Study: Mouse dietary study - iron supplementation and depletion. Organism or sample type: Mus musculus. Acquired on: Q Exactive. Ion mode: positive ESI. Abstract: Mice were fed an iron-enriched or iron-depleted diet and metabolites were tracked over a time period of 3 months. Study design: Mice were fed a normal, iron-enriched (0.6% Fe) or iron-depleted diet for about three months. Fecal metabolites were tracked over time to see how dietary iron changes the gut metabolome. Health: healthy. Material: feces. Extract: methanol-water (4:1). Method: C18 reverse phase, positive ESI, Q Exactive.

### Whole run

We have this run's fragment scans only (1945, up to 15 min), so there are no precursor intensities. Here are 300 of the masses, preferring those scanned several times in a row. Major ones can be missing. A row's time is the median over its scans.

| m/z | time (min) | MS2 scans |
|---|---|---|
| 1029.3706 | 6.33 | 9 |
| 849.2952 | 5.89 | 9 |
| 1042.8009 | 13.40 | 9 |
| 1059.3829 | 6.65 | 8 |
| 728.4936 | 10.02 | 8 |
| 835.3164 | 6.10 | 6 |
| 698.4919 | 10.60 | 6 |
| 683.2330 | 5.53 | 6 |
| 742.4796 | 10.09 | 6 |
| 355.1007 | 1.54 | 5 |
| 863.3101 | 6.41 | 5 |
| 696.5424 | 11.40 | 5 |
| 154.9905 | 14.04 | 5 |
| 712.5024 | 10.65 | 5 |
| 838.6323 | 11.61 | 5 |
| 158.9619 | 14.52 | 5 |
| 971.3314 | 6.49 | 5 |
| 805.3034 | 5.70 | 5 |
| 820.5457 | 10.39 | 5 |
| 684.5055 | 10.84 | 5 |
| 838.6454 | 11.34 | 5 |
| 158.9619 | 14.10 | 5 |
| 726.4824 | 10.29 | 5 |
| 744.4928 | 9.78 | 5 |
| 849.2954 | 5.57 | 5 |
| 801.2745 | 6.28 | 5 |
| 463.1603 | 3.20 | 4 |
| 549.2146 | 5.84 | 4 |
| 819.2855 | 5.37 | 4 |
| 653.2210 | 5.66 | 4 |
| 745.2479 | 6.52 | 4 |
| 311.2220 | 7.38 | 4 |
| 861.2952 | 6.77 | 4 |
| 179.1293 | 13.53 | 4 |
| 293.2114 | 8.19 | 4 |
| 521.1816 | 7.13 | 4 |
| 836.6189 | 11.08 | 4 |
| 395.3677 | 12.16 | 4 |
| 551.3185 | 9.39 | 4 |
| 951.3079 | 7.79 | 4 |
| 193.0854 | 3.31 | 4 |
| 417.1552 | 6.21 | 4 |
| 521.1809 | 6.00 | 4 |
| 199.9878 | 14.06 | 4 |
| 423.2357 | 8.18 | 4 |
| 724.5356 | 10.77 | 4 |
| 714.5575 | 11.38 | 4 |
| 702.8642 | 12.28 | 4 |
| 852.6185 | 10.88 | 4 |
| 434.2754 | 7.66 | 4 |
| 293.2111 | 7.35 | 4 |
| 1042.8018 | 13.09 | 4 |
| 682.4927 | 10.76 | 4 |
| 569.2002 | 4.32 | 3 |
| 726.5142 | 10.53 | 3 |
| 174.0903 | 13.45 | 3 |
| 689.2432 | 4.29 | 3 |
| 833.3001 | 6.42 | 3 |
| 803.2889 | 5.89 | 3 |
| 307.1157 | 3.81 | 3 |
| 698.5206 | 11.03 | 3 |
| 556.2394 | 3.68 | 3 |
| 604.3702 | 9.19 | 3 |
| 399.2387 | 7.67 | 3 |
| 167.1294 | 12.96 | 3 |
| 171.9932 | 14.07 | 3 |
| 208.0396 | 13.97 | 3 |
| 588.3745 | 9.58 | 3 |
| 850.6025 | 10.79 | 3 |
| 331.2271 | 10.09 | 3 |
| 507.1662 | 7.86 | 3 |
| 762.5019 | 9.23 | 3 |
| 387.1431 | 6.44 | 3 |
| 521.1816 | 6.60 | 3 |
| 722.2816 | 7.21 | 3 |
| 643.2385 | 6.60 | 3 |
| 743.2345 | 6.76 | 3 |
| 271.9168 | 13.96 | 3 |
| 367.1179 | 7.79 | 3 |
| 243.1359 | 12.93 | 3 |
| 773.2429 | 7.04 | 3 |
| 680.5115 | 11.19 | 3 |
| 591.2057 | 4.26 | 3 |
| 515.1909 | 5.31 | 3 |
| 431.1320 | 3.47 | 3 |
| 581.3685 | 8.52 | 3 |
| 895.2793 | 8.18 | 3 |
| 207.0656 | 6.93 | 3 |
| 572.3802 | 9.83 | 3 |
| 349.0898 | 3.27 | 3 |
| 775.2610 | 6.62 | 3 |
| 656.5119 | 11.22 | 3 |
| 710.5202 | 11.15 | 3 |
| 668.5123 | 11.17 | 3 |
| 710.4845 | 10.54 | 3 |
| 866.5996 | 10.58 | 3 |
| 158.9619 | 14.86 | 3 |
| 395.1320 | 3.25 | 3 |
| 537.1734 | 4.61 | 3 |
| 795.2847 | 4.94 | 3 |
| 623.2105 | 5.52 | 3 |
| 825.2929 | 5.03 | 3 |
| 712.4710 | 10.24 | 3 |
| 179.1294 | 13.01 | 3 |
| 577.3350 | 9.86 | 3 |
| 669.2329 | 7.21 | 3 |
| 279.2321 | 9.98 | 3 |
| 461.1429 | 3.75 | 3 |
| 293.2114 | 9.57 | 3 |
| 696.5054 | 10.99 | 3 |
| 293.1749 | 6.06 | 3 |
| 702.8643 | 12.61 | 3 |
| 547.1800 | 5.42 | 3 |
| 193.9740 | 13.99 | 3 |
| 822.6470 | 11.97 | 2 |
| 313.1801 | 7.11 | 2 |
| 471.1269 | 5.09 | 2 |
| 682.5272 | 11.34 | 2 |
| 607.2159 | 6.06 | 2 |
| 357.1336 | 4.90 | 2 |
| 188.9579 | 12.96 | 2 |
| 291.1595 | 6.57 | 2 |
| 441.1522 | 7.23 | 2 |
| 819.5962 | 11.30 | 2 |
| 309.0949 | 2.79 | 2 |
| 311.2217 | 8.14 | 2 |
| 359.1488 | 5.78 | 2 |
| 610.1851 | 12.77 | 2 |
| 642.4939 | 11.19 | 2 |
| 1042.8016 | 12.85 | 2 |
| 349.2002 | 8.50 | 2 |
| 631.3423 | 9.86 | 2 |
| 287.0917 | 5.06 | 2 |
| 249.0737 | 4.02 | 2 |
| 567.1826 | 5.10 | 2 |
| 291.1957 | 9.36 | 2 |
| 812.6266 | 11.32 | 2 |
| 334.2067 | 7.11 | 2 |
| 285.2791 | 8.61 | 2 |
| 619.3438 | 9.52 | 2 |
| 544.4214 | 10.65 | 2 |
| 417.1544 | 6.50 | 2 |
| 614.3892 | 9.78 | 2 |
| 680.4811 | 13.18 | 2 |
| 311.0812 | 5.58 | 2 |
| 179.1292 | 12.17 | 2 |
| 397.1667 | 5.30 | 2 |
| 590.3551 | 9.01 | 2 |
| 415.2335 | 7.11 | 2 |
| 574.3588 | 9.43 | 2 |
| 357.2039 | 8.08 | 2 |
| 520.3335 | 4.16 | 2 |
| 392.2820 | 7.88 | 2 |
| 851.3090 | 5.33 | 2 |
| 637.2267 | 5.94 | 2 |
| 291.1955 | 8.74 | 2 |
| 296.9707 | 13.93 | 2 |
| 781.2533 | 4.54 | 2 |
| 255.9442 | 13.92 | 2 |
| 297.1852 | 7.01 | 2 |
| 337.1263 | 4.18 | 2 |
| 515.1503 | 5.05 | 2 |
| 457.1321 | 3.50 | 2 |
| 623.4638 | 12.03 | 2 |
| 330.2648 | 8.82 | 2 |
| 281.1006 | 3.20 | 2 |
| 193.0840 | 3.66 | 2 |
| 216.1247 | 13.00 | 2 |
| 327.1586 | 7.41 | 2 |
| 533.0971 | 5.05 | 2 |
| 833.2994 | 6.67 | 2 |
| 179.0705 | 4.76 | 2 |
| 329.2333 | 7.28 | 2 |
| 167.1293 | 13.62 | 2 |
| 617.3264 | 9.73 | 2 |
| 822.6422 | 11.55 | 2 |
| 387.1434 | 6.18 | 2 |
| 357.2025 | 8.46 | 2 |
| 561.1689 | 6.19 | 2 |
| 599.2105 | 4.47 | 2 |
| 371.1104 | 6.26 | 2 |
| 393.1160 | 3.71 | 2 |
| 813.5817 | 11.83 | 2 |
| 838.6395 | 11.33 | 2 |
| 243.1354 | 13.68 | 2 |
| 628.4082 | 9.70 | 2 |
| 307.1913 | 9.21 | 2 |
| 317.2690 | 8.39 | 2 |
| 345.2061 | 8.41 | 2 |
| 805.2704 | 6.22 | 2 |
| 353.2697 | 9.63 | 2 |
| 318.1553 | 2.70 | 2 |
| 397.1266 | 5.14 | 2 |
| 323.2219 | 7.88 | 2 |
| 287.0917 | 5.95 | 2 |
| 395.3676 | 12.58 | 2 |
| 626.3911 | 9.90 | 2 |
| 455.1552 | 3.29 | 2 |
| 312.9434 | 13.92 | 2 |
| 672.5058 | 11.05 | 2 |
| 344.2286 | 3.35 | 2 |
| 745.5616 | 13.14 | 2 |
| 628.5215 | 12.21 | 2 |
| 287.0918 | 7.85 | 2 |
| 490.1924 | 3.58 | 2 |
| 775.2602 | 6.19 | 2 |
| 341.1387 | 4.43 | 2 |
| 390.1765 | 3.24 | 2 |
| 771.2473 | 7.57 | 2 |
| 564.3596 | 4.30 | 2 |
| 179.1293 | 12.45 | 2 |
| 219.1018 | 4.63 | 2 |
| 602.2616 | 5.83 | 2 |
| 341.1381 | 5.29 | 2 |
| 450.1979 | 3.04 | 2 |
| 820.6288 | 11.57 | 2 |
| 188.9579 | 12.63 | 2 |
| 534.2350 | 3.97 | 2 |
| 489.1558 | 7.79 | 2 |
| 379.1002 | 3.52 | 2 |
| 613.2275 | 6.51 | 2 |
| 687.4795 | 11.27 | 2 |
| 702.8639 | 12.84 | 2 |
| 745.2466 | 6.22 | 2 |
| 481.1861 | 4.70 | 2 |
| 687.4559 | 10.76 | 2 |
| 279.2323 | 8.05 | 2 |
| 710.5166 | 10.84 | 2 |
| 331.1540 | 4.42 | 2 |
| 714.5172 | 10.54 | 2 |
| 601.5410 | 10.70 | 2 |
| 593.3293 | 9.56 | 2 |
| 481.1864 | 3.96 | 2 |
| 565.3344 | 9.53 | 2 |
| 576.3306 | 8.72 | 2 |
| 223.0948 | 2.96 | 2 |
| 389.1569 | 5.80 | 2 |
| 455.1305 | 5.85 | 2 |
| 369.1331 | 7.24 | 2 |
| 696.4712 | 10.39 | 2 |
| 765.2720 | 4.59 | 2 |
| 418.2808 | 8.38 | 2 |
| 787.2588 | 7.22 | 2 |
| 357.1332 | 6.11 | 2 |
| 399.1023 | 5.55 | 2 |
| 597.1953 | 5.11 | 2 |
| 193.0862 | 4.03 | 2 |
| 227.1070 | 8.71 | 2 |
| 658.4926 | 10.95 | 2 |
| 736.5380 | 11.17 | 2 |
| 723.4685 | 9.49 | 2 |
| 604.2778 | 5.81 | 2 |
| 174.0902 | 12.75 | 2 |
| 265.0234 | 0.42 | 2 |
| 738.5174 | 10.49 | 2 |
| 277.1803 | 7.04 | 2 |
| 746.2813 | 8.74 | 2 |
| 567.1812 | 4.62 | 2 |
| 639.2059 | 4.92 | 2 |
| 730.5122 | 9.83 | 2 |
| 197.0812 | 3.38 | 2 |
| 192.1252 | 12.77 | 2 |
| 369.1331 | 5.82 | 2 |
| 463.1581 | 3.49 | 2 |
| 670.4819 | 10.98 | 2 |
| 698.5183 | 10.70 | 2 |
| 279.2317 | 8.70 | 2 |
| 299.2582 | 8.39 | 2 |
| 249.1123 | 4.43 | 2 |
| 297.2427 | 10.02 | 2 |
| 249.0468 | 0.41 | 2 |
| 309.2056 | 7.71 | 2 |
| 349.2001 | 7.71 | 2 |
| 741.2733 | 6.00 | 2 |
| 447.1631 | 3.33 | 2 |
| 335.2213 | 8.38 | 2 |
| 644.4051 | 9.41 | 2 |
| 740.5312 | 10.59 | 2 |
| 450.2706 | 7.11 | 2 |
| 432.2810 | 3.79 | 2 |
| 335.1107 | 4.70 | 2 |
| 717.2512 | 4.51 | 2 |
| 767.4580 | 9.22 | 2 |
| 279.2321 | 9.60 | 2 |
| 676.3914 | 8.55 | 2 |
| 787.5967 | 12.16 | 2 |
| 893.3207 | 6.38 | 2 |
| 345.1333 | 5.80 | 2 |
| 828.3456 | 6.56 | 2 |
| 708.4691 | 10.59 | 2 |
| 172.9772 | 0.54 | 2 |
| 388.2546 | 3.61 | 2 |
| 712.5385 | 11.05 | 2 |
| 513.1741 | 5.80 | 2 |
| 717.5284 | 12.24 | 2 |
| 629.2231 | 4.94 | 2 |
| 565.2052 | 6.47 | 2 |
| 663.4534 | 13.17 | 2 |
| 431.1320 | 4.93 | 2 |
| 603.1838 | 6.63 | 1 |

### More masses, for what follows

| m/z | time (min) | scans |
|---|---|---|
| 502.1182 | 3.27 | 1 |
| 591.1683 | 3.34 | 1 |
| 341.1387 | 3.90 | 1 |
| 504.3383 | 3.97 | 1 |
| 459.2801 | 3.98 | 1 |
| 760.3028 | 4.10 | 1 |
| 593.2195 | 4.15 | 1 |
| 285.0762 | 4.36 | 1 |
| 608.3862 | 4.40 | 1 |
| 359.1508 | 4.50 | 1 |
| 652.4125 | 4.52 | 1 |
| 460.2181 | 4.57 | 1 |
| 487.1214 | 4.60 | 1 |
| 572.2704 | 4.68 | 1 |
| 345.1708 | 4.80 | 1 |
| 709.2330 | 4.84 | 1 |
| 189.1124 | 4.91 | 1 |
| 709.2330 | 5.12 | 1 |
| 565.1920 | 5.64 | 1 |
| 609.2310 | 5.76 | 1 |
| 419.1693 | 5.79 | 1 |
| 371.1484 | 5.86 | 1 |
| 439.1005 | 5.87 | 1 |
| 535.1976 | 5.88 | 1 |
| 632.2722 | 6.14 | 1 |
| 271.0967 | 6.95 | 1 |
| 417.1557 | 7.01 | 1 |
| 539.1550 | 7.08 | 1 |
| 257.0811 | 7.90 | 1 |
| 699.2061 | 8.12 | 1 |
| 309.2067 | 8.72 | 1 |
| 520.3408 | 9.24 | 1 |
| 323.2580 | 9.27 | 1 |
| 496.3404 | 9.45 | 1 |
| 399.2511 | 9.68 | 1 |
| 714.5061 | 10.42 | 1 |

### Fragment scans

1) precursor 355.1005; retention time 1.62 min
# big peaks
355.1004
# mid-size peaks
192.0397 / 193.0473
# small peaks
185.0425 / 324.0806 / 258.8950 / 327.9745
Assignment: Tentatively Leonuriside A, COc1cc(O)cc(OC)c1OC1OC(CO)C(O)C(O)C1O or a related isomer (C14H20O9, [M+Na]+). (p = 0.52).
Assigned peaks:
  185.0425 C6H10NaO5+
  192.0397 C8H9NaO4+•
  193.0473 C8H10NaO4+
  355.1004 C14H20NaO9+ (precursor)
Candidates for C14H20O9 [M+Na]+, with the chance of each:
  Leonuriside A, COc1cc(O)cc(OC)c1OC1OC(CO)C(O)C(O)C1O 0.32
  Koaburaside, COc1cc(OC2OC(CO)C(O)C(O)C2O)cc(OC)c1O 0.16
  something else 0.52

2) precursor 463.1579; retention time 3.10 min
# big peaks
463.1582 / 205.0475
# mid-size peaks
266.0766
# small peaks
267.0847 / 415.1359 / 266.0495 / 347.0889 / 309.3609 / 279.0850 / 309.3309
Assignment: Tentatively COc1cc(C(O)C(CO)Oc2c(OC)cc(C(O)C(O)CO)cc2OC)ccc1O (C21H28O10, [M+Na]+). (p = 0.60).
Assigned peaks:
  205.0475 C9H10NaO4+
  266.0766 C11H15NaO6+•
  463.1582 C21H28NaO10+ (precursor)
Candidates for C21H28O10 [M+Na]+, with the chance of each:
  COc1cc(C(O)C(CO)Oc2c(OC)cc(C(O)C(O)CO)cc2OC)ccc1O 0.60
  something else 0.40

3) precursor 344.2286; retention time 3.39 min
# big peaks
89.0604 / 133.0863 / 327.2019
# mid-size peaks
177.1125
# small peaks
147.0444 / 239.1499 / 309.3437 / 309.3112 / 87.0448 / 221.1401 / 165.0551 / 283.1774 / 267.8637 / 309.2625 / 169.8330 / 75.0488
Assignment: C14H30O8, seen as [M+NH4]+; assigned to heptaethylene glycol, OCCOCCOCCOCCOCCOCCOCCO. (p = 0.95).
Assigned peaks:
  89.0604 C4H9O2+
  133.0863 C6H13O3+
  147.0444 C9H7O2+
  177.1125 C8H17O4+
  327.2019 C14H31O8+
Candidates for C14H30O8 [M+NH4]+, with the chance of each:
  heptaethylene glycol, OCCOCCOCCOCCOCCOCCOCCO 0.95
  something else 0.05

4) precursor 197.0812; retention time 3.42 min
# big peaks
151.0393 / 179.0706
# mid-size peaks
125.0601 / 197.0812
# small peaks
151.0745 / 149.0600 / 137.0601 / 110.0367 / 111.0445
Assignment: Tentatively beta-Hydroxypropiovanillone, COc1cc(C(=O)CCO)ccc1O (C10H12O4, [M+H]+). (p = 0.59).
Assigned peaks:
  125.0601 C7H9O2+
  151.0393 C8H7O3+
  179.0706 C10H11O3+
  197.0812 C10H13O4+ (precursor)
Candidates for C10H12O4 [M+H]+, with the chance of each:
  beta-Hydroxypropiovanillone, COc1cc(C(=O)CCO)ccc1O 0.59
  3-hydroxy-1-(3-hydroxy-4-methoxyphenyl)propan-1-one, COc1ccc(C(=O)CCO)cc1O 0.03
  something else 0.38

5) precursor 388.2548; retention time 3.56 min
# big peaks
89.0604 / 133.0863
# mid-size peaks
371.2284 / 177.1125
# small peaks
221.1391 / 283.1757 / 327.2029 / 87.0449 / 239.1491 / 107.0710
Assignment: C16H34O9, seen as [M+NH4]+; assigned to Octaethylene glycol, OCCOCCOCCOCCOCCOCCOCCOCCO. (p = 0.91).
Assigned peaks:
  89.0604 C4H9O2+
  133.0863 C6H13O3+
  177.1125 C8H17O4+
  371.2284 C16H35O9+
Candidates for C16H34O9 [M+NH4]+, with the chance of each:
  Octaethylene glycol, OCCOCCOCCOCCOCCOCCOCCOCCO 0.91
  something else 0.09

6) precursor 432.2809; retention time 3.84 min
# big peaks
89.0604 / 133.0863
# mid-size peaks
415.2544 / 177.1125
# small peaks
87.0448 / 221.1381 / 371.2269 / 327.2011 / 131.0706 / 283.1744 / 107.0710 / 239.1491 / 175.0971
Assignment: [M+NH4]+ of C18H38O10, probably Nonaethylene glycol, OCCOCCOCCOCCOCCOCCOCCOCCOCCO. (p = 0.88).
Assigned peaks:
  87.0448 C4H7O2+
  89.0604 C4H9O2+
  133.0863 C6H13O3+
  177.1125 C8H17O4+
  415.2544 C18H39O10+
Candidates for C18H38O10 [M+NH4]+, with the chance of each:
  Nonaethylene glycol, OCCOCCOCCOCCOCCOCCOCCOCCOCCO 0.88
  something else 0.12

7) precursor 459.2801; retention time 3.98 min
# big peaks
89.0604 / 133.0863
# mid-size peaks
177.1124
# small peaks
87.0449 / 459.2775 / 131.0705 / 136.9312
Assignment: C20H42O11, seen as [M+H]+; assigned to decaethylene glycol, OCCOCCOCCOCCOCCOCCOCCOCCOCCOCCO. (p = 0.92).
Assigned peaks:
  87.0449 C4H7O2+
  89.0604 C4H9O2+
  133.0863 C6H13O3+
  177.1124 C8H17O4+
  459.2775 C20H43O11+ (precursor)
Candidates for C20H42O11 [M+H]+, with the chance of each:
  decaethylene glycol, OCCOCCOCCOCCOCCOCCOCCOCCOCCOCCO 0.92
  something else 0.08

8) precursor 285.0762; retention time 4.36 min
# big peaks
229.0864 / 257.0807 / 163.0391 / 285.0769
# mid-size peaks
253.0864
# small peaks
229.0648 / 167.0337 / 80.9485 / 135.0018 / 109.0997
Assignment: Tentatively Prunetin, COc1cc(O)c2c(=O)c(-c3ccc(O)cc3)coc2c1 (C16H12O5, [M+H]+). (p = 0.67).
Assigned peaks:
  163.0391 C9H7O3+
  167.0337 C8H7O4+
  229.0864 C14H13O3+
  285.0769 C16H13O5+ (precursor)
Candidates for C16H12O5 [M+H]+, with the chance of each:
  Prunetin, COc1cc(O)c2c(=O)c(-c3ccc(O)cc3)coc2c1 0.67
  something else 0.33

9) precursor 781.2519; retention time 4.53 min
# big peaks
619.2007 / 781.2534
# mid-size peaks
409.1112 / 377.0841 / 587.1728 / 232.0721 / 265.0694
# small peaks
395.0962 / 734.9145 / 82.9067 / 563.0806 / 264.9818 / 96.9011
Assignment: Tentatively (not validated), CC=C1C(OC2OC(CO)C(O)C(O)C2O)OC=C(C(=O)OC)C1CC(=O)OCC1OC(Oc2c(OC)cc(C=CCO)cc2OC)C(O)C(O)C1O or a related isomer (C34H46O19, [M+Na]+). (p = 0.52).
Assigned peaks:
  265.0694 C11H14NaO6+
  395.0962 C16H20NaO10+
  409.1112 C17H22NaO10+
  619.2007 C28H36NaO14+
  781.2534 C34H46NaO19+ (precursor)

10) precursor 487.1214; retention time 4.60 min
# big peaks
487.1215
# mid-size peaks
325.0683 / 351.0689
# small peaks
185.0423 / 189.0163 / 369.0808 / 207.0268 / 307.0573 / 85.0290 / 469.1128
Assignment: Tentatively COc1cc(OC2OC(CO)C(O)C(O)C2O)c2c(c1)OC(c1ccc(O)cc1)C(O)C2=O or a related isomer (C22H24O11, [M+Na]+). (p = 0.51).
Assigned peaks:
  185.0423 C6H10NaO5+
  189.0163 C8H6NaO4+
  325.0683 C16H14NaO6+
  351.0689 C14H16NaO9+
  487.1215 C22H24NaO11+ (precursor)

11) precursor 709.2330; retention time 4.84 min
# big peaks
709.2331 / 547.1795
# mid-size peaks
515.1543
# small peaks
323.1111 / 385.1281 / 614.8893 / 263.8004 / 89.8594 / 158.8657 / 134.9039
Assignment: [M+Na]+ of C31H42O17: Nuezhenide, CC=C1C(OC2OC(CO)C(O)C(O)C2O)OC=C(C(=O)OC)C1CC(=O)OCC1OC(OCCc2ccc(O)cc2)C(O)C(O)C1O, or an isomer much like it. (p = 0.99). Likely class: Saccharolipids.
Assigned peaks:
  323.1111 C14H20NaO7+
  515.1543 C24H28NaO11+
  547.1795 C25H32NaO12+
  709.2331 C31H42NaO17+ (precursor)

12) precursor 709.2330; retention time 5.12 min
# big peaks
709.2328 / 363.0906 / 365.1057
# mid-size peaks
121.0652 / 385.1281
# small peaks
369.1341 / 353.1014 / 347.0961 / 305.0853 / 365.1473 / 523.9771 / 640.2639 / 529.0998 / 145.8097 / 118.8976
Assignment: Formula C31H42O17, ion [M+Na]+. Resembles Excelside b (CC=C1C(OC2OC(COC3OC(CO)C(O)C(O)C3O)C(O)C(O)C2O)OC=C(C(=O)OC)C1CC(=O)OCCc1ccc(O)cc1) but not peak for peak; possibly an isomer.
Assigned peaks:
  121.0652 C8H9O+
  305.0853 C10H18NaO9+
  347.0961 C12H20NaO10+
  353.1014 C18H18NaO6+
  363.0906 C12H20NaO11+
  365.1057 C12H22NaO11+
  369.1341 C21H21O6+
  385.1281 C19H22NaO7+
  709.2328 C31H42NaO17+ (precursor)

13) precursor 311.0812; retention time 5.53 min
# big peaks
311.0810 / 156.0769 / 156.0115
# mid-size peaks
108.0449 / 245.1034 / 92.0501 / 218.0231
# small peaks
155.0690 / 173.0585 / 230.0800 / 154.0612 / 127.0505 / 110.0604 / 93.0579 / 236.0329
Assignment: [M+H]+, C12H14N4O4S, COc1cc(NS(=O)(=O)c2ccc(N)cc2)nc(OC)n1, Sulfadimethoxine [level 2].
Assigned peaks:
  92.0501 C6H6N+
  108.0449 C6H6NO+
  110.0604 C6H8NO+
  127.0505 C5H7N2O2+
  154.0612 C6H8N3O2+
  156.0115 C6H6NO2S+
  156.0769 C6H10N3O2+
  218.0231 C6H8N3O4S+
  245.1034 C12H13N4O2+
  311.0810 C12H15N4O4S+ (precursor)

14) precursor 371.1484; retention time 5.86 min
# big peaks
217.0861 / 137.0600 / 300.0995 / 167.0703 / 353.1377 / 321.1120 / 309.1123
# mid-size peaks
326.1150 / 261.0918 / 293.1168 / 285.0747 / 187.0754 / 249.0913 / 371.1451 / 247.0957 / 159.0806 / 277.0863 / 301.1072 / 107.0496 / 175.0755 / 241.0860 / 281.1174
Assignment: Tentatively Medioresil, COc1cc(C2OCC3C(c4cc(OC)c(O)c(OC)c4)OCC23)ccc1O (C21H24O7, [M+H-H2O]+). (p = 0.51).
Assigned peaks:
  107.0496 C7H7O+
  137.0600 C8H9O2+
  159.0806 C11H11O+
  167.0703 C9H11O3+
  175.0755 C11H11O2+
  187.0754 C12H11O2+
  217.0861 C13H13O3+
  241.0860 C15H13O3+
  249.0913 C17H13O2+
  261.0918 C18H13O2+
  277.0863 C18H13O3+
  281.1174 C18H17O3+
  300.0995 C17H16O5+•
  301.1072 C17H17O5+
  309.1123 C19H17O4+
  326.1150 C19H18O5+•
Candidates for C21H24O7 [M+H-H2O]+, with the chance of each:
  Medioresil, COc1cc(C2OCC3C(c4cc(OC)c(O)c(OC)c4)OCC23)ccc1O 0.51
  something else 0.49

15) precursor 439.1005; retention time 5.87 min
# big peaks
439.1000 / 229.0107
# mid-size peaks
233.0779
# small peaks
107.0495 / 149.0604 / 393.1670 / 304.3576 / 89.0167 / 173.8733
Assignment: Tentatively Cleomiscosin C, COc1cc(C2Oc3c(OC)cc4ccc(=O)oc4c3OC2CO)cc(OC)c1O or a related isomer (C21H20O9, [M+Na]+). (p = 0.51).
Assigned peaks:
  107.0495 C7H7O+
  149.0604 C9H9O2+
  229.0107 C10H6NaO5+
  439.1000 C21H20NaO9+ (precursor)
Candidates for C21H20O9 [M+Na]+, with the chance of each:
  Cleomiscosin C, COc1cc(C2Oc3c(OC)cc4ccc(=O)oc4c3OC2CO)cc(OC)c1O 0.18
  Aleuritin, COc1cc(C2Oc3c(OC)cc4oc(=O)ccc4c3OC2CO)cc(OC)c1O 0.12
  Clemiscosin D, COc1cc(C2Oc3c(c(OC)cc4ccc(=O)oc34)OC2CO)cc(OC)c1O 0.06
  something else 0.64

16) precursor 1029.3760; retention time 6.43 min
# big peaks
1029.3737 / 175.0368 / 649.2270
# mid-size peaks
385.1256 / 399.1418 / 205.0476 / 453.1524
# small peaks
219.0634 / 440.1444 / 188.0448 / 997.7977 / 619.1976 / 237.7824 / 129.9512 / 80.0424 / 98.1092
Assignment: [M+Na]+ of C52H62O20, probably COc1cc(C(O)C(CO)Oc2ccc(C(O)C(CO)Oc3c(OC)cc(C4OCC5C(c6cc(OC)c(OC(CO)C(O)c7ccc(O)c(OC)c7)c(OC)c6)OCC45)cc3OC)cc2OC)ccc1O. (p = 0.74).
Assigned peaks:
  175.0368 C8H8NaO3+
  205.0476 C9H10NaO4+
  219.0634 C10H12NaO4+
  399.1418 C20H24NaO7+
  453.1524 C23H26NaO8+
  649.2270 C33H38NaO12+
  1029.3737 C52H62NaO20+ (precursor)
Candidates for C52H62O20 [M+Na]+, with the chance of each:
  COc1cc(C(O)C(CO)Oc2ccc(C(O)C(CO)Oc3c(OC)cc(C4OCC5C(c6cc(OC)c(OC(CO)C(O)c7ccc(O)c(OC)c7)c(OC)c6)OCC45)cc3OC)cc2OC)ccc1O 0.74
  something else 0.26

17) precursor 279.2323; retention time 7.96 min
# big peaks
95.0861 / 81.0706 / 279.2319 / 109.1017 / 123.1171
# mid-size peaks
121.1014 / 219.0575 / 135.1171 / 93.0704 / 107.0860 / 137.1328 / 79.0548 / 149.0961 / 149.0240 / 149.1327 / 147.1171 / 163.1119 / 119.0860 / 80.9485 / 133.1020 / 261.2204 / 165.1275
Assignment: [M+H]+ of C18H30O2. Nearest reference: FA 18:3; the fit is partial. The chain is known only by its carbons and double bonds.
Assigned peaks:
  79.0548 C6H7+
  81.0706 C6H9+
  93.0704 C7H9+
  95.0861 C7H11+
  107.0860 C8H11+
  109.1017 C8H13+
  119.0860 C9H11+
  121.1014 C9H13+
  123.1171 C9H15+
  133.1020 C10H13+
  135.1171 C10H15+
  137.1328 C10H17+
  147.1171 C11H15+
  149.0961 C10H13O+
  149.1327 C11H17+
  163.1119 C11H15O+
  279.2319 C18H31O2+ (precursor)

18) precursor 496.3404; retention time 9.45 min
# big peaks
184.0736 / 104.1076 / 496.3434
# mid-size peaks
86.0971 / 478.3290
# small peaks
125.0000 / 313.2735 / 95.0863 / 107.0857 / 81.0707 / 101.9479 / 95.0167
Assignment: Lipid: LPC 16:0 (C24H50NO7P, [M+H]+). The spectrum gives chain length, not branching or attachment site.
Assigned peaks:
  86.0971 C5H12N+
  104.1076 C5H14NO+
  125.0000 C2H6O4P+
  184.0736 C5H15NO4P+
  496.3434 C24H51NO7P+ (precursor)

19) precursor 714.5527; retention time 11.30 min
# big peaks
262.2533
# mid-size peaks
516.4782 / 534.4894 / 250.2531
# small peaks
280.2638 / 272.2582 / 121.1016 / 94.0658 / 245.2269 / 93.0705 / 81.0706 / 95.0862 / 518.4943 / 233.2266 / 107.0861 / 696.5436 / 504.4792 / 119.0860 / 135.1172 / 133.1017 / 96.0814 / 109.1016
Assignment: A weak lead: HexCer 34:2;O3, C40H75NO9, [M+H]+. (p = 0.63).
Assigned peaks:
  121.1016 C9H13+
  250.2531 C17H32N+
  262.2533 C18H32N+
  280.2638 C18H34NO+
  516.4782 C34H62NO2+
  534.4894 C34H64NO3+

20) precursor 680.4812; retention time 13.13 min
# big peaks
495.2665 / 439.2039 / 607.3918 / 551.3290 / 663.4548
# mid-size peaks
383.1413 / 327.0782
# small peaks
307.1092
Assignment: [M+NH4]+ of C42H63O4P, probably Tris(2,4-di-tert-butylphenyl)phosphate, CC(C)(C)c1ccc(OP(=O)(Oc2ccc(C(C)(C)C)cc2C(C)(C)C)Oc2ccc(C(C)(C)C)cc2C(C)(C)C)c(C(C)(C)C)c1. (p = 0.84).
Assigned peaks:
  327.0782 C18H16O4P+
  383.1413 C22H24O4P+
  439.2039 C26H32O4P+
  495.2665 C30H40O4P+
  551.3290 C34H48O4P+
  607.3918 C38H56O4P+
  663.4548 C42H64O4P+
Candidates for C42H63O4P [M+NH4]+, with the chance of each:
  Tris(2,4-di-tert-butylphenyl)phosphate, CC(C)(C)c1ccc(OP(=O)(Oc2ccc(C(C)(C)C)cc2C(C)(C)C)Oc2ccc(C(C)(C)C)cc2C(C)(C)C)c(C(C)(C)C)c1 0.84
  something else 0.16

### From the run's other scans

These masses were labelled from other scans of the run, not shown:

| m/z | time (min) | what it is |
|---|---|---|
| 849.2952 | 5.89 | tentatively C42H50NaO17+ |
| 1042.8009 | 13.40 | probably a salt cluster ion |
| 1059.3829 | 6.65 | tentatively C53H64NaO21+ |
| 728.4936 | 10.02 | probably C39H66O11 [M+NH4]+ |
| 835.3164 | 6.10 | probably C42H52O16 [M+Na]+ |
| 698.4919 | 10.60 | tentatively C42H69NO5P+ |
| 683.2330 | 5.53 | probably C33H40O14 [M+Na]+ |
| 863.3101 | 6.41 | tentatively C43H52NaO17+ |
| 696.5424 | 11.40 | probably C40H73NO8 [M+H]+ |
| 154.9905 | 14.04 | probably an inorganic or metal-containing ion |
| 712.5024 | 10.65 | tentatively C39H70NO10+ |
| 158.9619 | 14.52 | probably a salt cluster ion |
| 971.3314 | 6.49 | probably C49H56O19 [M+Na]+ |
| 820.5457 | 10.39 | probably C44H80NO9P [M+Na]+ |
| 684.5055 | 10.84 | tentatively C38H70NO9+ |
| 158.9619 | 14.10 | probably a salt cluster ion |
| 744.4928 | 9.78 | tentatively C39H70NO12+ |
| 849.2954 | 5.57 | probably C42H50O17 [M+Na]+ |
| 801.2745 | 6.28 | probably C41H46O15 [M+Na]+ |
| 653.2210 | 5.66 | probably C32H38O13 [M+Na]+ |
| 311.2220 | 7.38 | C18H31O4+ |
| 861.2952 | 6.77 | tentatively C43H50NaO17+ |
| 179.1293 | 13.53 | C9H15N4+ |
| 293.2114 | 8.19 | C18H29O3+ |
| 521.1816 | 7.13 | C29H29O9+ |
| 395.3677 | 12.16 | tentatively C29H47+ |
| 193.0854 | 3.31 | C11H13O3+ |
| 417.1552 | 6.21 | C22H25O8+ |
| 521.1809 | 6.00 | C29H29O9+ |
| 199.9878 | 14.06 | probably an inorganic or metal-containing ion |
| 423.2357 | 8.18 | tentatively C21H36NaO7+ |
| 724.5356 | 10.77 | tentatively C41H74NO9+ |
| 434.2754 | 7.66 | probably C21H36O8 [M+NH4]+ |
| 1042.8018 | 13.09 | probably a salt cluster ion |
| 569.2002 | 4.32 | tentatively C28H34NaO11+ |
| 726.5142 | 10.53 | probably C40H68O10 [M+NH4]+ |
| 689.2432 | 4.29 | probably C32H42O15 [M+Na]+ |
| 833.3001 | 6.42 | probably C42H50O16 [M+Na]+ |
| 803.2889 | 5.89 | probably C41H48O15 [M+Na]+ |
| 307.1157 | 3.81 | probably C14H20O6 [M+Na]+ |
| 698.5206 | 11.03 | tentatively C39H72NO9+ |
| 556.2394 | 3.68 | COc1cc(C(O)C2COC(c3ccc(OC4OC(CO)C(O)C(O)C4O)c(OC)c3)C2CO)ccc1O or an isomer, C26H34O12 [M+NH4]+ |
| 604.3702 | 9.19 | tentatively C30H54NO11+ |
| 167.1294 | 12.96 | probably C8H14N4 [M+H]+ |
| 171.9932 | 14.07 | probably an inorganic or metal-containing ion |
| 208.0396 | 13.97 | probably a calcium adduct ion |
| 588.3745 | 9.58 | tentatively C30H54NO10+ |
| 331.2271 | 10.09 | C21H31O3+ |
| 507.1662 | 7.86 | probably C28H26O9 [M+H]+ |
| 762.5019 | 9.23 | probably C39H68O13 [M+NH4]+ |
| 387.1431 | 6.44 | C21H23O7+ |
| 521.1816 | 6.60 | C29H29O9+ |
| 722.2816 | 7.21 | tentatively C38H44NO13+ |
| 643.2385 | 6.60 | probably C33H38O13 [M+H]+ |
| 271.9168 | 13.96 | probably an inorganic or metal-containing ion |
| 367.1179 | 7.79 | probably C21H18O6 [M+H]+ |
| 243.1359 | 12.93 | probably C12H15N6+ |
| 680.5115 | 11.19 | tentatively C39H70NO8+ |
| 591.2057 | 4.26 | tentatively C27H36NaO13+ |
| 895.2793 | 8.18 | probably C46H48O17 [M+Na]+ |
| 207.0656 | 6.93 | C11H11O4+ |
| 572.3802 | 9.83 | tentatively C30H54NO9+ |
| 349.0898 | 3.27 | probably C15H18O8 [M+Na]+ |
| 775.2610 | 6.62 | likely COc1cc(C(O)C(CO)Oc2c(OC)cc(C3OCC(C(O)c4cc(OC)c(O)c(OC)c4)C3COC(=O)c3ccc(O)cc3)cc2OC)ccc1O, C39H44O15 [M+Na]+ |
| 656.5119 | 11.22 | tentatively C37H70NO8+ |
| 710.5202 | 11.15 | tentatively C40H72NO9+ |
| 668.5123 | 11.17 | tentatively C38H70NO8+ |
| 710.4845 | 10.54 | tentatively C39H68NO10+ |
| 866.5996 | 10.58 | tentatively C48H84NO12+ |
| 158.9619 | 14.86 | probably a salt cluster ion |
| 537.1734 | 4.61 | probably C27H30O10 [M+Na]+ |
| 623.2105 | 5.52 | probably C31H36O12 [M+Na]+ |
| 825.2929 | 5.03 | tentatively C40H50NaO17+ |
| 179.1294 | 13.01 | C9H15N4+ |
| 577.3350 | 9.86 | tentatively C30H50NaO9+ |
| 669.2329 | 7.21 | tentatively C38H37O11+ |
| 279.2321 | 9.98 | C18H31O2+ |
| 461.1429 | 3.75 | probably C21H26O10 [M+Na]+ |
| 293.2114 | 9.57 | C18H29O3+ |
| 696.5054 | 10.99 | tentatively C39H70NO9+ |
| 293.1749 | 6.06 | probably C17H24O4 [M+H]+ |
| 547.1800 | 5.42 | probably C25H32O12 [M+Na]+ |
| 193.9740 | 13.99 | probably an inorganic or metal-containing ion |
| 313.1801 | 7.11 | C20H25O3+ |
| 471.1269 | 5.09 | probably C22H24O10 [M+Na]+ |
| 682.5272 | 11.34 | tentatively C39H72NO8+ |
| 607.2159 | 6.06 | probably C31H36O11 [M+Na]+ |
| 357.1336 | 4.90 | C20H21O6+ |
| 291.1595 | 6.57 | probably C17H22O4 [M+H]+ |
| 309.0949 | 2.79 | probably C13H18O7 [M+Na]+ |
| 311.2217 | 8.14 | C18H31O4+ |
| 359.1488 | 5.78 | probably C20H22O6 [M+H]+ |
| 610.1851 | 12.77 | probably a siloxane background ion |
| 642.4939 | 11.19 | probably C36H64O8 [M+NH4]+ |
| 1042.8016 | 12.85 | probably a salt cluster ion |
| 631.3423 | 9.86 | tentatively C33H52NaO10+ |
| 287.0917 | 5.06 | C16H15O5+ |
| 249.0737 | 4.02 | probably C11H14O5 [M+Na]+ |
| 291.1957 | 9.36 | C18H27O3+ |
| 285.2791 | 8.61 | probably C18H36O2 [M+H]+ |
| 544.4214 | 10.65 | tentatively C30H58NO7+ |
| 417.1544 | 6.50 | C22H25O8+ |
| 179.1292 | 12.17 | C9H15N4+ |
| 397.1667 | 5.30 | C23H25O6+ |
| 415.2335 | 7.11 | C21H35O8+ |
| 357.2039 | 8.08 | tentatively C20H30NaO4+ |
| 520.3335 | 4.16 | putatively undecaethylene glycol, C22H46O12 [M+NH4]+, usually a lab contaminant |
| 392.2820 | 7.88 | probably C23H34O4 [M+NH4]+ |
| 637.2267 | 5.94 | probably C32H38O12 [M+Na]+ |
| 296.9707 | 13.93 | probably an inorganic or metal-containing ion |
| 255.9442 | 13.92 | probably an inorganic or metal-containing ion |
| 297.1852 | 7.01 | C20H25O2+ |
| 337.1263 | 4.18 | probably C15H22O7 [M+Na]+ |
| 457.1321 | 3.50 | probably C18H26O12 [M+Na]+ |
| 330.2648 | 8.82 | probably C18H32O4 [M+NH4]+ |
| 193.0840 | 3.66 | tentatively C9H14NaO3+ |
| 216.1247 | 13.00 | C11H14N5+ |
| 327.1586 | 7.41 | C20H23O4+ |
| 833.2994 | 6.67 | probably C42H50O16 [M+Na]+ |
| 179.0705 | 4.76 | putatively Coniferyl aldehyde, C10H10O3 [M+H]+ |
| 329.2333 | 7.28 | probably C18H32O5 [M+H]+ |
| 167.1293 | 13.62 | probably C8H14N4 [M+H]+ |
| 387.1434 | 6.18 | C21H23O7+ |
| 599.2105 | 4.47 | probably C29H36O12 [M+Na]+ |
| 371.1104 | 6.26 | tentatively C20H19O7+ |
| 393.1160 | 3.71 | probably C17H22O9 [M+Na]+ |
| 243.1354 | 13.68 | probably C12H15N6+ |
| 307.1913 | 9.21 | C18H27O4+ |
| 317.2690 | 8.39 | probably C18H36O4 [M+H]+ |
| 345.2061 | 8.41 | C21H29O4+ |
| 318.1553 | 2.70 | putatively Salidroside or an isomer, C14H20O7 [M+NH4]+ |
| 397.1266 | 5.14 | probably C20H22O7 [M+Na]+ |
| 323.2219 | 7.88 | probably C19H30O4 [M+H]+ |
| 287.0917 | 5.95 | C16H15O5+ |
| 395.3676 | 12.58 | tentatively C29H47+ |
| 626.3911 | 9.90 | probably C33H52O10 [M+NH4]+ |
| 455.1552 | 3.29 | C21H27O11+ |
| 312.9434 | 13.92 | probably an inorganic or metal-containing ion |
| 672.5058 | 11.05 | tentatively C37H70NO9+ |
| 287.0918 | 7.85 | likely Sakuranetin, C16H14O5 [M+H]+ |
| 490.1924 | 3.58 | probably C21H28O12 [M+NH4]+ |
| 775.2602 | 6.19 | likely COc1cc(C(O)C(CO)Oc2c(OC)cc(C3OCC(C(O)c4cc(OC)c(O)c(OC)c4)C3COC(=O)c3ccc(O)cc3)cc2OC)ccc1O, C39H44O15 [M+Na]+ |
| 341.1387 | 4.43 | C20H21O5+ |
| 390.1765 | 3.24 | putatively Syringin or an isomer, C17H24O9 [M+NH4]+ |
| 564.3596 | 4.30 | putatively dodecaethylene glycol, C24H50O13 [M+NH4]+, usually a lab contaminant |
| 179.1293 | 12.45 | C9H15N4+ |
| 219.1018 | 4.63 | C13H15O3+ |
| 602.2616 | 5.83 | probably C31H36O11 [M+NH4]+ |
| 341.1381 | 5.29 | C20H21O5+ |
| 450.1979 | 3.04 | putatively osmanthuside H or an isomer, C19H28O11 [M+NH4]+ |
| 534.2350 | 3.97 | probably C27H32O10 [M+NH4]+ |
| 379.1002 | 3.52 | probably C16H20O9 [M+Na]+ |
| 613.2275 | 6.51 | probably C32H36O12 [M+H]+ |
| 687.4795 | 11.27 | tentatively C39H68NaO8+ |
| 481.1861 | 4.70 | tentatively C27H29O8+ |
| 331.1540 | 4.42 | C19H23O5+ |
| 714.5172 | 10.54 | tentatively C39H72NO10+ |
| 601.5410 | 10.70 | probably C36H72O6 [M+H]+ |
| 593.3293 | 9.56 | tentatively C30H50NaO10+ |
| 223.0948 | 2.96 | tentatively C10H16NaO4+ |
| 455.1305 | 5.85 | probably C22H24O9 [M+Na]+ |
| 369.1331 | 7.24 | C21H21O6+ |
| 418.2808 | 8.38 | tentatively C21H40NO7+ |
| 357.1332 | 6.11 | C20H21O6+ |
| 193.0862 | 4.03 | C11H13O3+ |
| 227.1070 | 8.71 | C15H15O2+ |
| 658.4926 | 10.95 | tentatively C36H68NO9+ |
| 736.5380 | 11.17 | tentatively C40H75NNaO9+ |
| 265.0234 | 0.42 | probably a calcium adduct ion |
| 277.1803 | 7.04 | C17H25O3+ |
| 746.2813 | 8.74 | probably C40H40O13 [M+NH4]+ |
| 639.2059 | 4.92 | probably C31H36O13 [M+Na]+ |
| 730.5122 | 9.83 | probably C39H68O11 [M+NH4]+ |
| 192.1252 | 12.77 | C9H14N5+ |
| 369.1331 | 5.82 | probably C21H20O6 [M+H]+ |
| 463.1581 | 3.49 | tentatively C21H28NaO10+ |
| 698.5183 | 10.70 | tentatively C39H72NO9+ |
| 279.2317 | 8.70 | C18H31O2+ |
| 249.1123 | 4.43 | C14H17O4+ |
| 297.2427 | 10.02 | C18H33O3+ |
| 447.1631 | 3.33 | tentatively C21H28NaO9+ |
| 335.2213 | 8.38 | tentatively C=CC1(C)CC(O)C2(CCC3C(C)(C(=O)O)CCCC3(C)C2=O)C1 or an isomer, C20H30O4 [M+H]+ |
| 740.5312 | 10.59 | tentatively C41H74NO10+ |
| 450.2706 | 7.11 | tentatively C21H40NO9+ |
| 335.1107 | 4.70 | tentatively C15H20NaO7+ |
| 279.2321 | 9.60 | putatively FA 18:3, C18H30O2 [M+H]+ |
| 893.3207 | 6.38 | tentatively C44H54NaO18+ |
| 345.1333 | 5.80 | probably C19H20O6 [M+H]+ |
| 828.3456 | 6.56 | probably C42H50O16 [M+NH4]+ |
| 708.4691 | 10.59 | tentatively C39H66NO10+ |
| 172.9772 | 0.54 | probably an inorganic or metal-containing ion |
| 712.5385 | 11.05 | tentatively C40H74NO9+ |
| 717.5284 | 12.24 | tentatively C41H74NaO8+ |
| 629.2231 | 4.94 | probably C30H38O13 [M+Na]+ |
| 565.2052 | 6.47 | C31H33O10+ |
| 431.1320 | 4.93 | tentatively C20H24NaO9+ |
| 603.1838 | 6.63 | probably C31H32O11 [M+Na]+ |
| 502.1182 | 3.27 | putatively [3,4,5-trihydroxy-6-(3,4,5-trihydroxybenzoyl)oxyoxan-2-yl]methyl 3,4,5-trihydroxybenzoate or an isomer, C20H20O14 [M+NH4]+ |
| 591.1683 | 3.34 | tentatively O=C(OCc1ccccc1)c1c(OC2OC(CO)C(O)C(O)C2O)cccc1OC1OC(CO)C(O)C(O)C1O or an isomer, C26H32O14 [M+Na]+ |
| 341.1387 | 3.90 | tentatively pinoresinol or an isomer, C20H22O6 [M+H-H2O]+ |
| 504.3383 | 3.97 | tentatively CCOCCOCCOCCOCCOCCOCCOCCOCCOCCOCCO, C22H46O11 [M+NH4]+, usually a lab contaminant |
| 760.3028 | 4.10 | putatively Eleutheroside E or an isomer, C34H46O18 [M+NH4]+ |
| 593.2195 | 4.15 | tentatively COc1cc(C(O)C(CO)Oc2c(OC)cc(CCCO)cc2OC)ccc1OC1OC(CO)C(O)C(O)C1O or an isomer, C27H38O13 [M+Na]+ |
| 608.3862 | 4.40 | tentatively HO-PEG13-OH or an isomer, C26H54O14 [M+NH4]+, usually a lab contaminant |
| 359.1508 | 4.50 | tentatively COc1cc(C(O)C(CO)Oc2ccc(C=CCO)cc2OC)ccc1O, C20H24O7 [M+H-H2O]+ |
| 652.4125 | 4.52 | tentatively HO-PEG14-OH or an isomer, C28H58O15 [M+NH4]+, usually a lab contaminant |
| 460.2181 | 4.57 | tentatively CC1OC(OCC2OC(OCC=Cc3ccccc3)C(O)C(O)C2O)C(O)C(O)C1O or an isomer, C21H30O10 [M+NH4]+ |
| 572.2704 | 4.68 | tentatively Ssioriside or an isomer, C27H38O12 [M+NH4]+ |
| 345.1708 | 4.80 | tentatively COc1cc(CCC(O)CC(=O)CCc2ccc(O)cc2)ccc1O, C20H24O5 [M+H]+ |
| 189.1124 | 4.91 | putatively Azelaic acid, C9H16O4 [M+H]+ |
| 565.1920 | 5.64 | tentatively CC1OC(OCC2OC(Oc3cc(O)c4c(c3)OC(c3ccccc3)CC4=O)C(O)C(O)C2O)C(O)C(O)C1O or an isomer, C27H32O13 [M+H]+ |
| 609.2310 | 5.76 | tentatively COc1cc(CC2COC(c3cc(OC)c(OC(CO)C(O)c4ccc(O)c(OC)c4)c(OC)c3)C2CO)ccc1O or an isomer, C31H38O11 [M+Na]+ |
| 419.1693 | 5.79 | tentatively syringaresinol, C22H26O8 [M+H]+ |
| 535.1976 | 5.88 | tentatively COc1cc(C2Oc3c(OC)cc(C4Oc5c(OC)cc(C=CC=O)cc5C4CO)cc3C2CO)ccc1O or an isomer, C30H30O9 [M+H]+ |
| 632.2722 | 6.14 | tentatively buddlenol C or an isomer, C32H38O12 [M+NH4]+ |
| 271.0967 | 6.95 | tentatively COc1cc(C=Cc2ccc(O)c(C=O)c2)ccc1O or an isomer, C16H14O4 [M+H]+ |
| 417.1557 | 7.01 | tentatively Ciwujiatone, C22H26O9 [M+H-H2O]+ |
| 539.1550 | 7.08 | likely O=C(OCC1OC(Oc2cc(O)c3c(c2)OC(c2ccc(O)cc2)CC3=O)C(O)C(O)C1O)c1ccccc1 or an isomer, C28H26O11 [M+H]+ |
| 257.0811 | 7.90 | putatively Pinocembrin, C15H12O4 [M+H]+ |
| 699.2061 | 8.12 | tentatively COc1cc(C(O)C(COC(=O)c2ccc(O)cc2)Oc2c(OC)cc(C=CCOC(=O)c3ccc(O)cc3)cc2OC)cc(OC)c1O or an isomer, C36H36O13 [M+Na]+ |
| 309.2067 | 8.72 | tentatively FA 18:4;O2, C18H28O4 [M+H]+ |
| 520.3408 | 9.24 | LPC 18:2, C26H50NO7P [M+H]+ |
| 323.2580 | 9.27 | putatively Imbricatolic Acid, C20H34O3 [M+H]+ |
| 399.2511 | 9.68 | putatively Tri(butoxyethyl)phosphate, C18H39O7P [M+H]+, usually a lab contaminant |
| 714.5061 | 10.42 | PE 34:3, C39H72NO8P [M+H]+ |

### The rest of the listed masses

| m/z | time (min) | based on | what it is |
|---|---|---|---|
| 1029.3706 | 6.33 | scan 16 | likely COc1cc(C(O)C(CO)Oc2ccc(C(O)C(CO)Oc3c(OC)cc(C4OCC5C(c6cc(OC)c(OC(CO)C(O)c7ccc(O)c(OC)c7)c(OC)c6)OCC45)cc3OC)cc2OC)ccc1O, C52H62O20 [M+Na]+ |
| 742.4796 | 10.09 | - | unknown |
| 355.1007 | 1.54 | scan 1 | tentatively Leonuriside A or an isomer, C14H20O9 [M+Na]+ |
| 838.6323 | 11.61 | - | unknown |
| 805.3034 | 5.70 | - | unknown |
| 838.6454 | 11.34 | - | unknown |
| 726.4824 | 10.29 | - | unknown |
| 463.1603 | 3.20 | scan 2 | tentatively COc1cc(C(O)C(CO)Oc2c(OC)cc(C(O)C(O)CO)cc2OC)ccc1O, C21H28O10 [M+Na]+ |
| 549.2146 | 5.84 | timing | probably [M+H-2H2O]+ of the molecule that gives 602.2616 (C31H36O11) |
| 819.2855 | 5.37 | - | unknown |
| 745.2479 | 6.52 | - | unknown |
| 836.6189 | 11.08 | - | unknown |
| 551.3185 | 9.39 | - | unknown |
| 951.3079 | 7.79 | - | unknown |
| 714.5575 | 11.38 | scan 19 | tentatively HexCer 34:2;O3, C40H75NO9 [M+H]+ |
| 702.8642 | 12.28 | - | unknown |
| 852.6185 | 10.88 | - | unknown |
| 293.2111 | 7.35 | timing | probably [M+H-2H2O]+ of the molecule that gives 329.2333 (C18H32O5) |
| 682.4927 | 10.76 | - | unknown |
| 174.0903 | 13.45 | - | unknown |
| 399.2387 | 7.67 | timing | probably [M+H-H2O]+ of the molecule that gives 434.2754 (C21H36O8) |
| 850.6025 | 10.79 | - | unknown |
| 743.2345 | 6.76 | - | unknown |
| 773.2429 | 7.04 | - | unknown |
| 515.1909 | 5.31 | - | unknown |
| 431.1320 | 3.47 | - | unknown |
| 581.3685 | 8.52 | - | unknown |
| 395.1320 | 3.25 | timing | probably [M+Na]+ of the molecule that gives 390.1765 (putatively Syringin or an isomer) |
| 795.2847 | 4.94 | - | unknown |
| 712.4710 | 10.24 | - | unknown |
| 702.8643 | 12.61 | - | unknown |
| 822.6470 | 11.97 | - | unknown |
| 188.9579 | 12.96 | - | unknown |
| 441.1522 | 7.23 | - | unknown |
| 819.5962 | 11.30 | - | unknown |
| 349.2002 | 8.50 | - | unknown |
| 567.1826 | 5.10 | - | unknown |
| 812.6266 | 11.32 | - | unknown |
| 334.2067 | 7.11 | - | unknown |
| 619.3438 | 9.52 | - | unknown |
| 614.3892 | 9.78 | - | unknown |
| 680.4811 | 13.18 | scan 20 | likely Tris(2,4-di-tert-butylphenyl)phosphate, C42H63O4P [M+NH4]+, usually a lab contaminant |
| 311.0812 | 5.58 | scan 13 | putatively Sulfadimethoxine, C12H14N4O4S [M+H]+, often an added standard |
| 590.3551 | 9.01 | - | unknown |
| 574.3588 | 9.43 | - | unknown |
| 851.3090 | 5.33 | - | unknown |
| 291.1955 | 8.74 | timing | probably [M+H-H2O]+ of the molecule that gives 309.2067 (tentatively FA 18:4;O2) |
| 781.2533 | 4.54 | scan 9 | tentatively (not validated) or an isomer, C34H46O19 [M+Na]+ |
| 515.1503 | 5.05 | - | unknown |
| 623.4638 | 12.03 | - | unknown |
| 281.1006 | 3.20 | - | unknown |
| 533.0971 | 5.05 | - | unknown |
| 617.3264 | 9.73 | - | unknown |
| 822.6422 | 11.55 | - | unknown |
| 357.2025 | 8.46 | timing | probably [M+Na]+ of the molecule that gives 335.2213 (C20H30O4) |
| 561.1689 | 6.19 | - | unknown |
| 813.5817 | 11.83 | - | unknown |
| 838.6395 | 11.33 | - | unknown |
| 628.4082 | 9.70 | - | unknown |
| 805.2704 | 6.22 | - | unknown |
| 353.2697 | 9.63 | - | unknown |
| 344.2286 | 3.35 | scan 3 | heptaethylene glycol, C14H30O8 [M+NH4]+, usually a lab contaminant |
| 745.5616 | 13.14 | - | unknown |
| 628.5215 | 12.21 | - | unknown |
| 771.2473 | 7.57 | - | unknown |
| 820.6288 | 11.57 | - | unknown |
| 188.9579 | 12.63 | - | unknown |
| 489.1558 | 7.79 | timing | probably [M+H-H2O]+ of the molecule that gives 507.1662 (C28H26O9) |
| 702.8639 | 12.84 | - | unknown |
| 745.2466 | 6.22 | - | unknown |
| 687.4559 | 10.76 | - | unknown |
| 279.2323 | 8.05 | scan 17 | tentatively FA 18:3 or an isomer, C18H30O2 [M+H]+ |
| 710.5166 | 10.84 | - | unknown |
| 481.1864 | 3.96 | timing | probably [M+H-2H2O]+ of the molecule that gives 534.2350 (C27H32O10) |
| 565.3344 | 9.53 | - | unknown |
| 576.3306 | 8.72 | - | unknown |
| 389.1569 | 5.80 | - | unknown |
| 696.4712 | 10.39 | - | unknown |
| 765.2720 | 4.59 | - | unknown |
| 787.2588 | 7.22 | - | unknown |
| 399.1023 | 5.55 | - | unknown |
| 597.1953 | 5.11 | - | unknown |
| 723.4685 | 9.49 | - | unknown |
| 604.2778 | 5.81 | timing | probably [M+NH4]+ of the molecule that gives 609.2310 (C31H38O11) |
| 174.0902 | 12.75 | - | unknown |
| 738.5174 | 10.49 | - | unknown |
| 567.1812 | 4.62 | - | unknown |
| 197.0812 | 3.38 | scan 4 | tentatively beta-Hydroxypropiovanillone, C10H12O4 [M+H]+ |
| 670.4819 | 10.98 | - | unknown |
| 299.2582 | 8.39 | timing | probably [M+H-H2O]+ of the molecule that gives 317.2690 (C18H36O4) |
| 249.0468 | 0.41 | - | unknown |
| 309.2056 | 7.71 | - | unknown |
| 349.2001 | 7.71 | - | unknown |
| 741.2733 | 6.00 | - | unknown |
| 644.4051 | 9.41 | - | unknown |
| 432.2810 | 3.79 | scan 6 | likely Nonaethylene glycol, C18H38O10 [M+NH4]+, usually a lab contaminant |
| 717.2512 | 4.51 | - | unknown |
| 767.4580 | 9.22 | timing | probably [M+Na]+ of the molecule that gives 762.5019 (C39H68O13) |
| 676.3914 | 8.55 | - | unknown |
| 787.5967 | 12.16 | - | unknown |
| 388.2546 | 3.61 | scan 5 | Octaethylene glycol, C16H34O9 [M+NH4]+, usually a lab contaminant |
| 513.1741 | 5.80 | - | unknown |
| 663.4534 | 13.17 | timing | probably [M+H]+ of the molecule that gives 680.4811 (likely Tris(2,4-di-tert-butylphenyl)phosphate), usually a lab contaminant |
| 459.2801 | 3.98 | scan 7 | decaethylene glycol, C20H42O11 [M+H]+, usually a lab contaminant |
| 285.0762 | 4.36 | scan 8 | tentatively Prunetin, C16H12O5 [M+H]+ |
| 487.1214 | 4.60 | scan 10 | tentatively COc1cc(OC2OC(CO)C(O)C(O)C2O)c2c(c1)OC(c1ccc(O)cc1)C(O)C2=O or an isomer, C22H24O11 [M+Na]+ |
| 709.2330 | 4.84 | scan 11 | Nuezhenide or an isomer, C31H42O17 [M+Na]+ |
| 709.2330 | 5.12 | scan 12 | tentatively Excelside b or an isomer, C31H42O17 [M+Na]+ |
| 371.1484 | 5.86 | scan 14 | tentatively Medioresil, C21H24O7 [M+H-H2O]+ |
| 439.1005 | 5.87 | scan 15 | tentatively Cleomiscosin C or an isomer, C21H20O9 [M+Na]+ |
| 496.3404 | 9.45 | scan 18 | LPC 16:0, C24H50NO7P [M+H]+ |

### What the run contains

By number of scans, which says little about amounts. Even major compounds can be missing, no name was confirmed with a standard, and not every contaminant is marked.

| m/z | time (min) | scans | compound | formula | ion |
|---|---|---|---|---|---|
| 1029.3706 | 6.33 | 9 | likely COc1cc(C(O)C(CO)Oc2ccc(C(O)C(CO)Oc3c(OC)cc(C4OCC5C(c6cc(OC)c(OC(CO)C(O)c7ccc(O)c(OC)c7)c(OC)c6)OCC45)cc3OC)cc2OC)ccc1O | C52H62O20 | [M+Na]+ |
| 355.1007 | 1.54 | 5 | tentatively Leonuriside A or an isomer | C14H20O9 | [M+Na]+ |
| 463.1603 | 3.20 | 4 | tentatively COc1cc(C(O)C(CO)Oc2c(OC)cc(C(O)C(O)CO)cc2OC)ccc1O | C21H28O10 | [M+Na]+ |
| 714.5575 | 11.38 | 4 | tentatively HexCer 34:2;O3 | C40H75NO9 | [M+H]+ |
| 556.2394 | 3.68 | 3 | COc1cc(C(O)C2COC(c3ccc(OC4OC(CO)C(O)C(O)C4O)c(OC)c3)C2CO)ccc1O or an isomer | C26H34O12 | [M+NH4]+ |
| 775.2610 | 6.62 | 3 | likely COc1cc(C(O)C(CO)Oc2c(OC)cc(C3OCC(C(O)c4cc(OC)c(O)c(OC)c4)C3COC(=O)c3ccc(O)cc3)cc2OC)ccc1O | C39H44O15 | [M+Na]+ |
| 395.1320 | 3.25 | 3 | putatively Syringin or an isomer | C17H24O9 | probably [M+Na]+ |
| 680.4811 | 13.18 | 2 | likely Tris(2,4-di-tert-butylphenyl)phosphate, usually a lab contaminant | C42H63O4P | [M+NH4]+ |
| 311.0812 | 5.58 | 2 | putatively Sulfadimethoxine, often an added standard | C12H14N4O4S | [M+H]+ |
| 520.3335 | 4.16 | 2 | putatively undecaethylene glycol, usually a lab contaminant | C22H46O12 | [M+NH4]+ |
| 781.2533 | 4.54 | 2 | tentatively (not validated) or an isomer | C34H46O19 | [M+Na]+ |
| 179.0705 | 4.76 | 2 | putatively Coniferyl aldehyde | C10H10O3 | [M+H]+ |
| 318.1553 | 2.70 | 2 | putatively Salidroside or an isomer | C14H20O7 | [M+NH4]+ |
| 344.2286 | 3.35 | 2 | heptaethylene glycol, usually a lab contaminant | C14H30O8 | [M+NH4]+ |
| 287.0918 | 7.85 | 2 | likely Sakuranetin | C16H14O5 | [M+H]+ |
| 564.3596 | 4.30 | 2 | putatively dodecaethylene glycol, usually a lab contaminant | C24H50O13 | [M+NH4]+ |
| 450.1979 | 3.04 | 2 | putatively osmanthuside H or an isomer | C19H28O11 | [M+NH4]+ |
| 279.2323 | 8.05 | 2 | tentatively FA 18:3 or an isomer | C18H30O2 | [M+H]+ |
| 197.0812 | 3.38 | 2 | tentatively beta-Hydroxypropiovanillone | C10H12O4 | [M+H]+ |
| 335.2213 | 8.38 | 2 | tentatively C=CC1(C)CC(O)C2(CCC3C(C)(C(=O)O)CCCC3(C)C2=O)C1 or an isomer | C20H30O4 | [M+H]+ |
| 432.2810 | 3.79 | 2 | likely Nonaethylene glycol, usually a lab contaminant | C18H38O10 | [M+NH4]+ |
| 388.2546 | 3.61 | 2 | Octaethylene glycol, usually a lab contaminant | C16H34O9 | [M+NH4]+ |
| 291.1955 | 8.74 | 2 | tentatively FA 18:4;O2 | C18H28O4 | probably [M+H-H2O]+ |
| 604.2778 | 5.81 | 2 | tentatively COc1cc(CC2COC(c3cc(OC)c(OC(CO)C(O)c4ccc(O)c(OC)c4)c(OC)c3)C2CO)ccc1O or an isomer | C31H38O11 | probably [M+NH4]+ |
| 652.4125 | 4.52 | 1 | tentatively HO-PEG14-OH or an isomer, usually a lab contaminant | C28H58O15 | [M+NH4]+ |
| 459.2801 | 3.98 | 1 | decaethylene glycol, usually a lab contaminant | C20H42O11 | [M+H]+ |
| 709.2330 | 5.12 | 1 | tentatively Excelside b or an isomer | C31H42O17 | [M+Na]+ |
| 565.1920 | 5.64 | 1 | tentatively CC1OC(OCC2OC(Oc3cc(O)c4c(c3)OC(c3ccccc3)CC4=O)C(O)C(O)C2O)C(O)C(O)C1O or an isomer | C27H32O13 | [M+H]+ |
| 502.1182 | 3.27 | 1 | putatively [3,4,5-trihydroxy-6-(3,4,5-trihydroxybenzoyl)oxyoxan-2-yl]methyl 3,4,5-trihydroxybenzoate or an isomer | C20H20O14 | [M+NH4]+ |
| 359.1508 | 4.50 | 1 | tentatively COc1cc(C(O)C(CO)Oc2ccc(C=CCO)cc2OC)ccc1O | C20H24O7 | [M+H-H2O]+ |
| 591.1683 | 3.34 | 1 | tentatively O=C(OCc1ccccc1)c1c(OC2OC(CO)C(O)C(O)C2O)cccc1OC1OC(CO)C(O)C(O)C1O or an isomer | C26H32O14 | [M+Na]+ |
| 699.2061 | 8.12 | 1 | tentatively COc1cc(C(O)C(COC(=O)c2ccc(O)cc2)Oc2c(OC)cc(C=CCOC(=O)c3ccc(O)cc3)cc2OC)cc(OC)c1O or an isomer | C36H36O13 | [M+Na]+ |
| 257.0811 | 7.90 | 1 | putatively Pinocembrin | C15H12O4 | [M+H]+ |
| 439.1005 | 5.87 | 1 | tentatively Cleomiscosin C or an isomer | C21H20O9 | [M+Na]+ |
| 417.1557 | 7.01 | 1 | tentatively Ciwujiatone | C22H26O9 | [M+H-H2O]+ |
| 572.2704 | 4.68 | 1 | tentatively Ssioriside or an isomer | C27H38O12 | [M+NH4]+ |
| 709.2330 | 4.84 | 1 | Nuezhenide or an isomer | C31H42O17 | [M+Na]+ |
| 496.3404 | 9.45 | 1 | LPC 16:0 | C24H50NO7P | [M+H]+ |
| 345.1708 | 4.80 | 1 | tentatively COc1cc(CCC(O)CC(=O)CCc2ccc(O)cc2)ccc1O | C20H24O5 | [M+H]+ |
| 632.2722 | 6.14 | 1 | tentatively buddlenol C or an isomer | C32H38O12 | [M+NH4]+ |
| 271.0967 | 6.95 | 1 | tentatively COc1cc(C=Cc2ccc(O)c(C=O)c2)ccc1O or an isomer | C16H14O4 | [M+H]+ |
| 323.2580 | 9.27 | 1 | putatively Imbricatolic Acid | C20H34O3 | [M+H]+ |
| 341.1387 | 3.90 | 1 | tentatively pinoresinol or an isomer | C20H22O6 | [M+H-H2O]+ |
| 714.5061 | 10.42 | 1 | PE 34:3 | C39H72NO8P | [M+H]+ |
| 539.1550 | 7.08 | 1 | likely O=C(OCC1OC(Oc2cc(O)c3c(c2)OC(c2ccc(O)cc2)CC3=O)C(O)C(O)C1O)c1ccccc1 or an isomer | C28H26O11 | [M+H]+ |
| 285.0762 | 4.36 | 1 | tentatively Prunetin | C16H12O5 | [M+H]+ |
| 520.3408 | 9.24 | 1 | LPC 18:2 | C26H50NO7P | [M+H]+ |
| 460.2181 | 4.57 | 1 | tentatively CC1OC(OCC2OC(OCC=Cc3ccccc3)C(O)C(O)C2O)C(O)C(O)C1O or an isomer | C21H30O10 | [M+NH4]+ |
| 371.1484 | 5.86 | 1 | tentatively Medioresil | C21H24O7 | [M+H-H2O]+ |
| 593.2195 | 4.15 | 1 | tentatively COc1cc(C(O)C(CO)Oc2c(OC)cc(CCCO)cc2OC)ccc1OC1OC(CO)C(O)C(O)C1O or an isomer | C27H38O13 | [M+Na]+ |
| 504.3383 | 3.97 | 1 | tentatively CCOCCOCCOCCOCCOCCOCCOCCOCCOCCOCCO, usually a lab contaminant | C22H46O11 | [M+NH4]+ |
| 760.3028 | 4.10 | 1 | putatively Eleutheroside E or an isomer | C34H46O18 | [M+NH4]+ |
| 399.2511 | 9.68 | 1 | putatively Tri(butoxyethyl)phosphate, usually a lab contaminant | C18H39O7P | [M+H]+ |
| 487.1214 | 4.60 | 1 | tentatively COc1cc(OC2OC(CO)C(O)C(O)C2O)c2c(c1)OC(c1ccc(O)cc1)C(O)C2=O or an isomer | C22H24O11 | [M+Na]+ |
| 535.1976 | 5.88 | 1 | tentatively COc1cc(C2Oc3c(OC)cc(C4Oc5c(OC)cc(C=CC=O)cc5C4CO)cc3C2CO)ccc1O or an isomer | C30H30O9 | [M+H]+ |
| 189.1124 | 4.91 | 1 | putatively Azelaic acid | C9H16O4 | [M+H]+ |
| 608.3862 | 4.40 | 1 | tentatively HO-PEG13-OH or an isomer, usually a lab contaminant | C26H54O14 | [M+NH4]+ |
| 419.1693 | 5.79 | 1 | tentatively syringaresinol | C22H26O8 | [M+H]+ |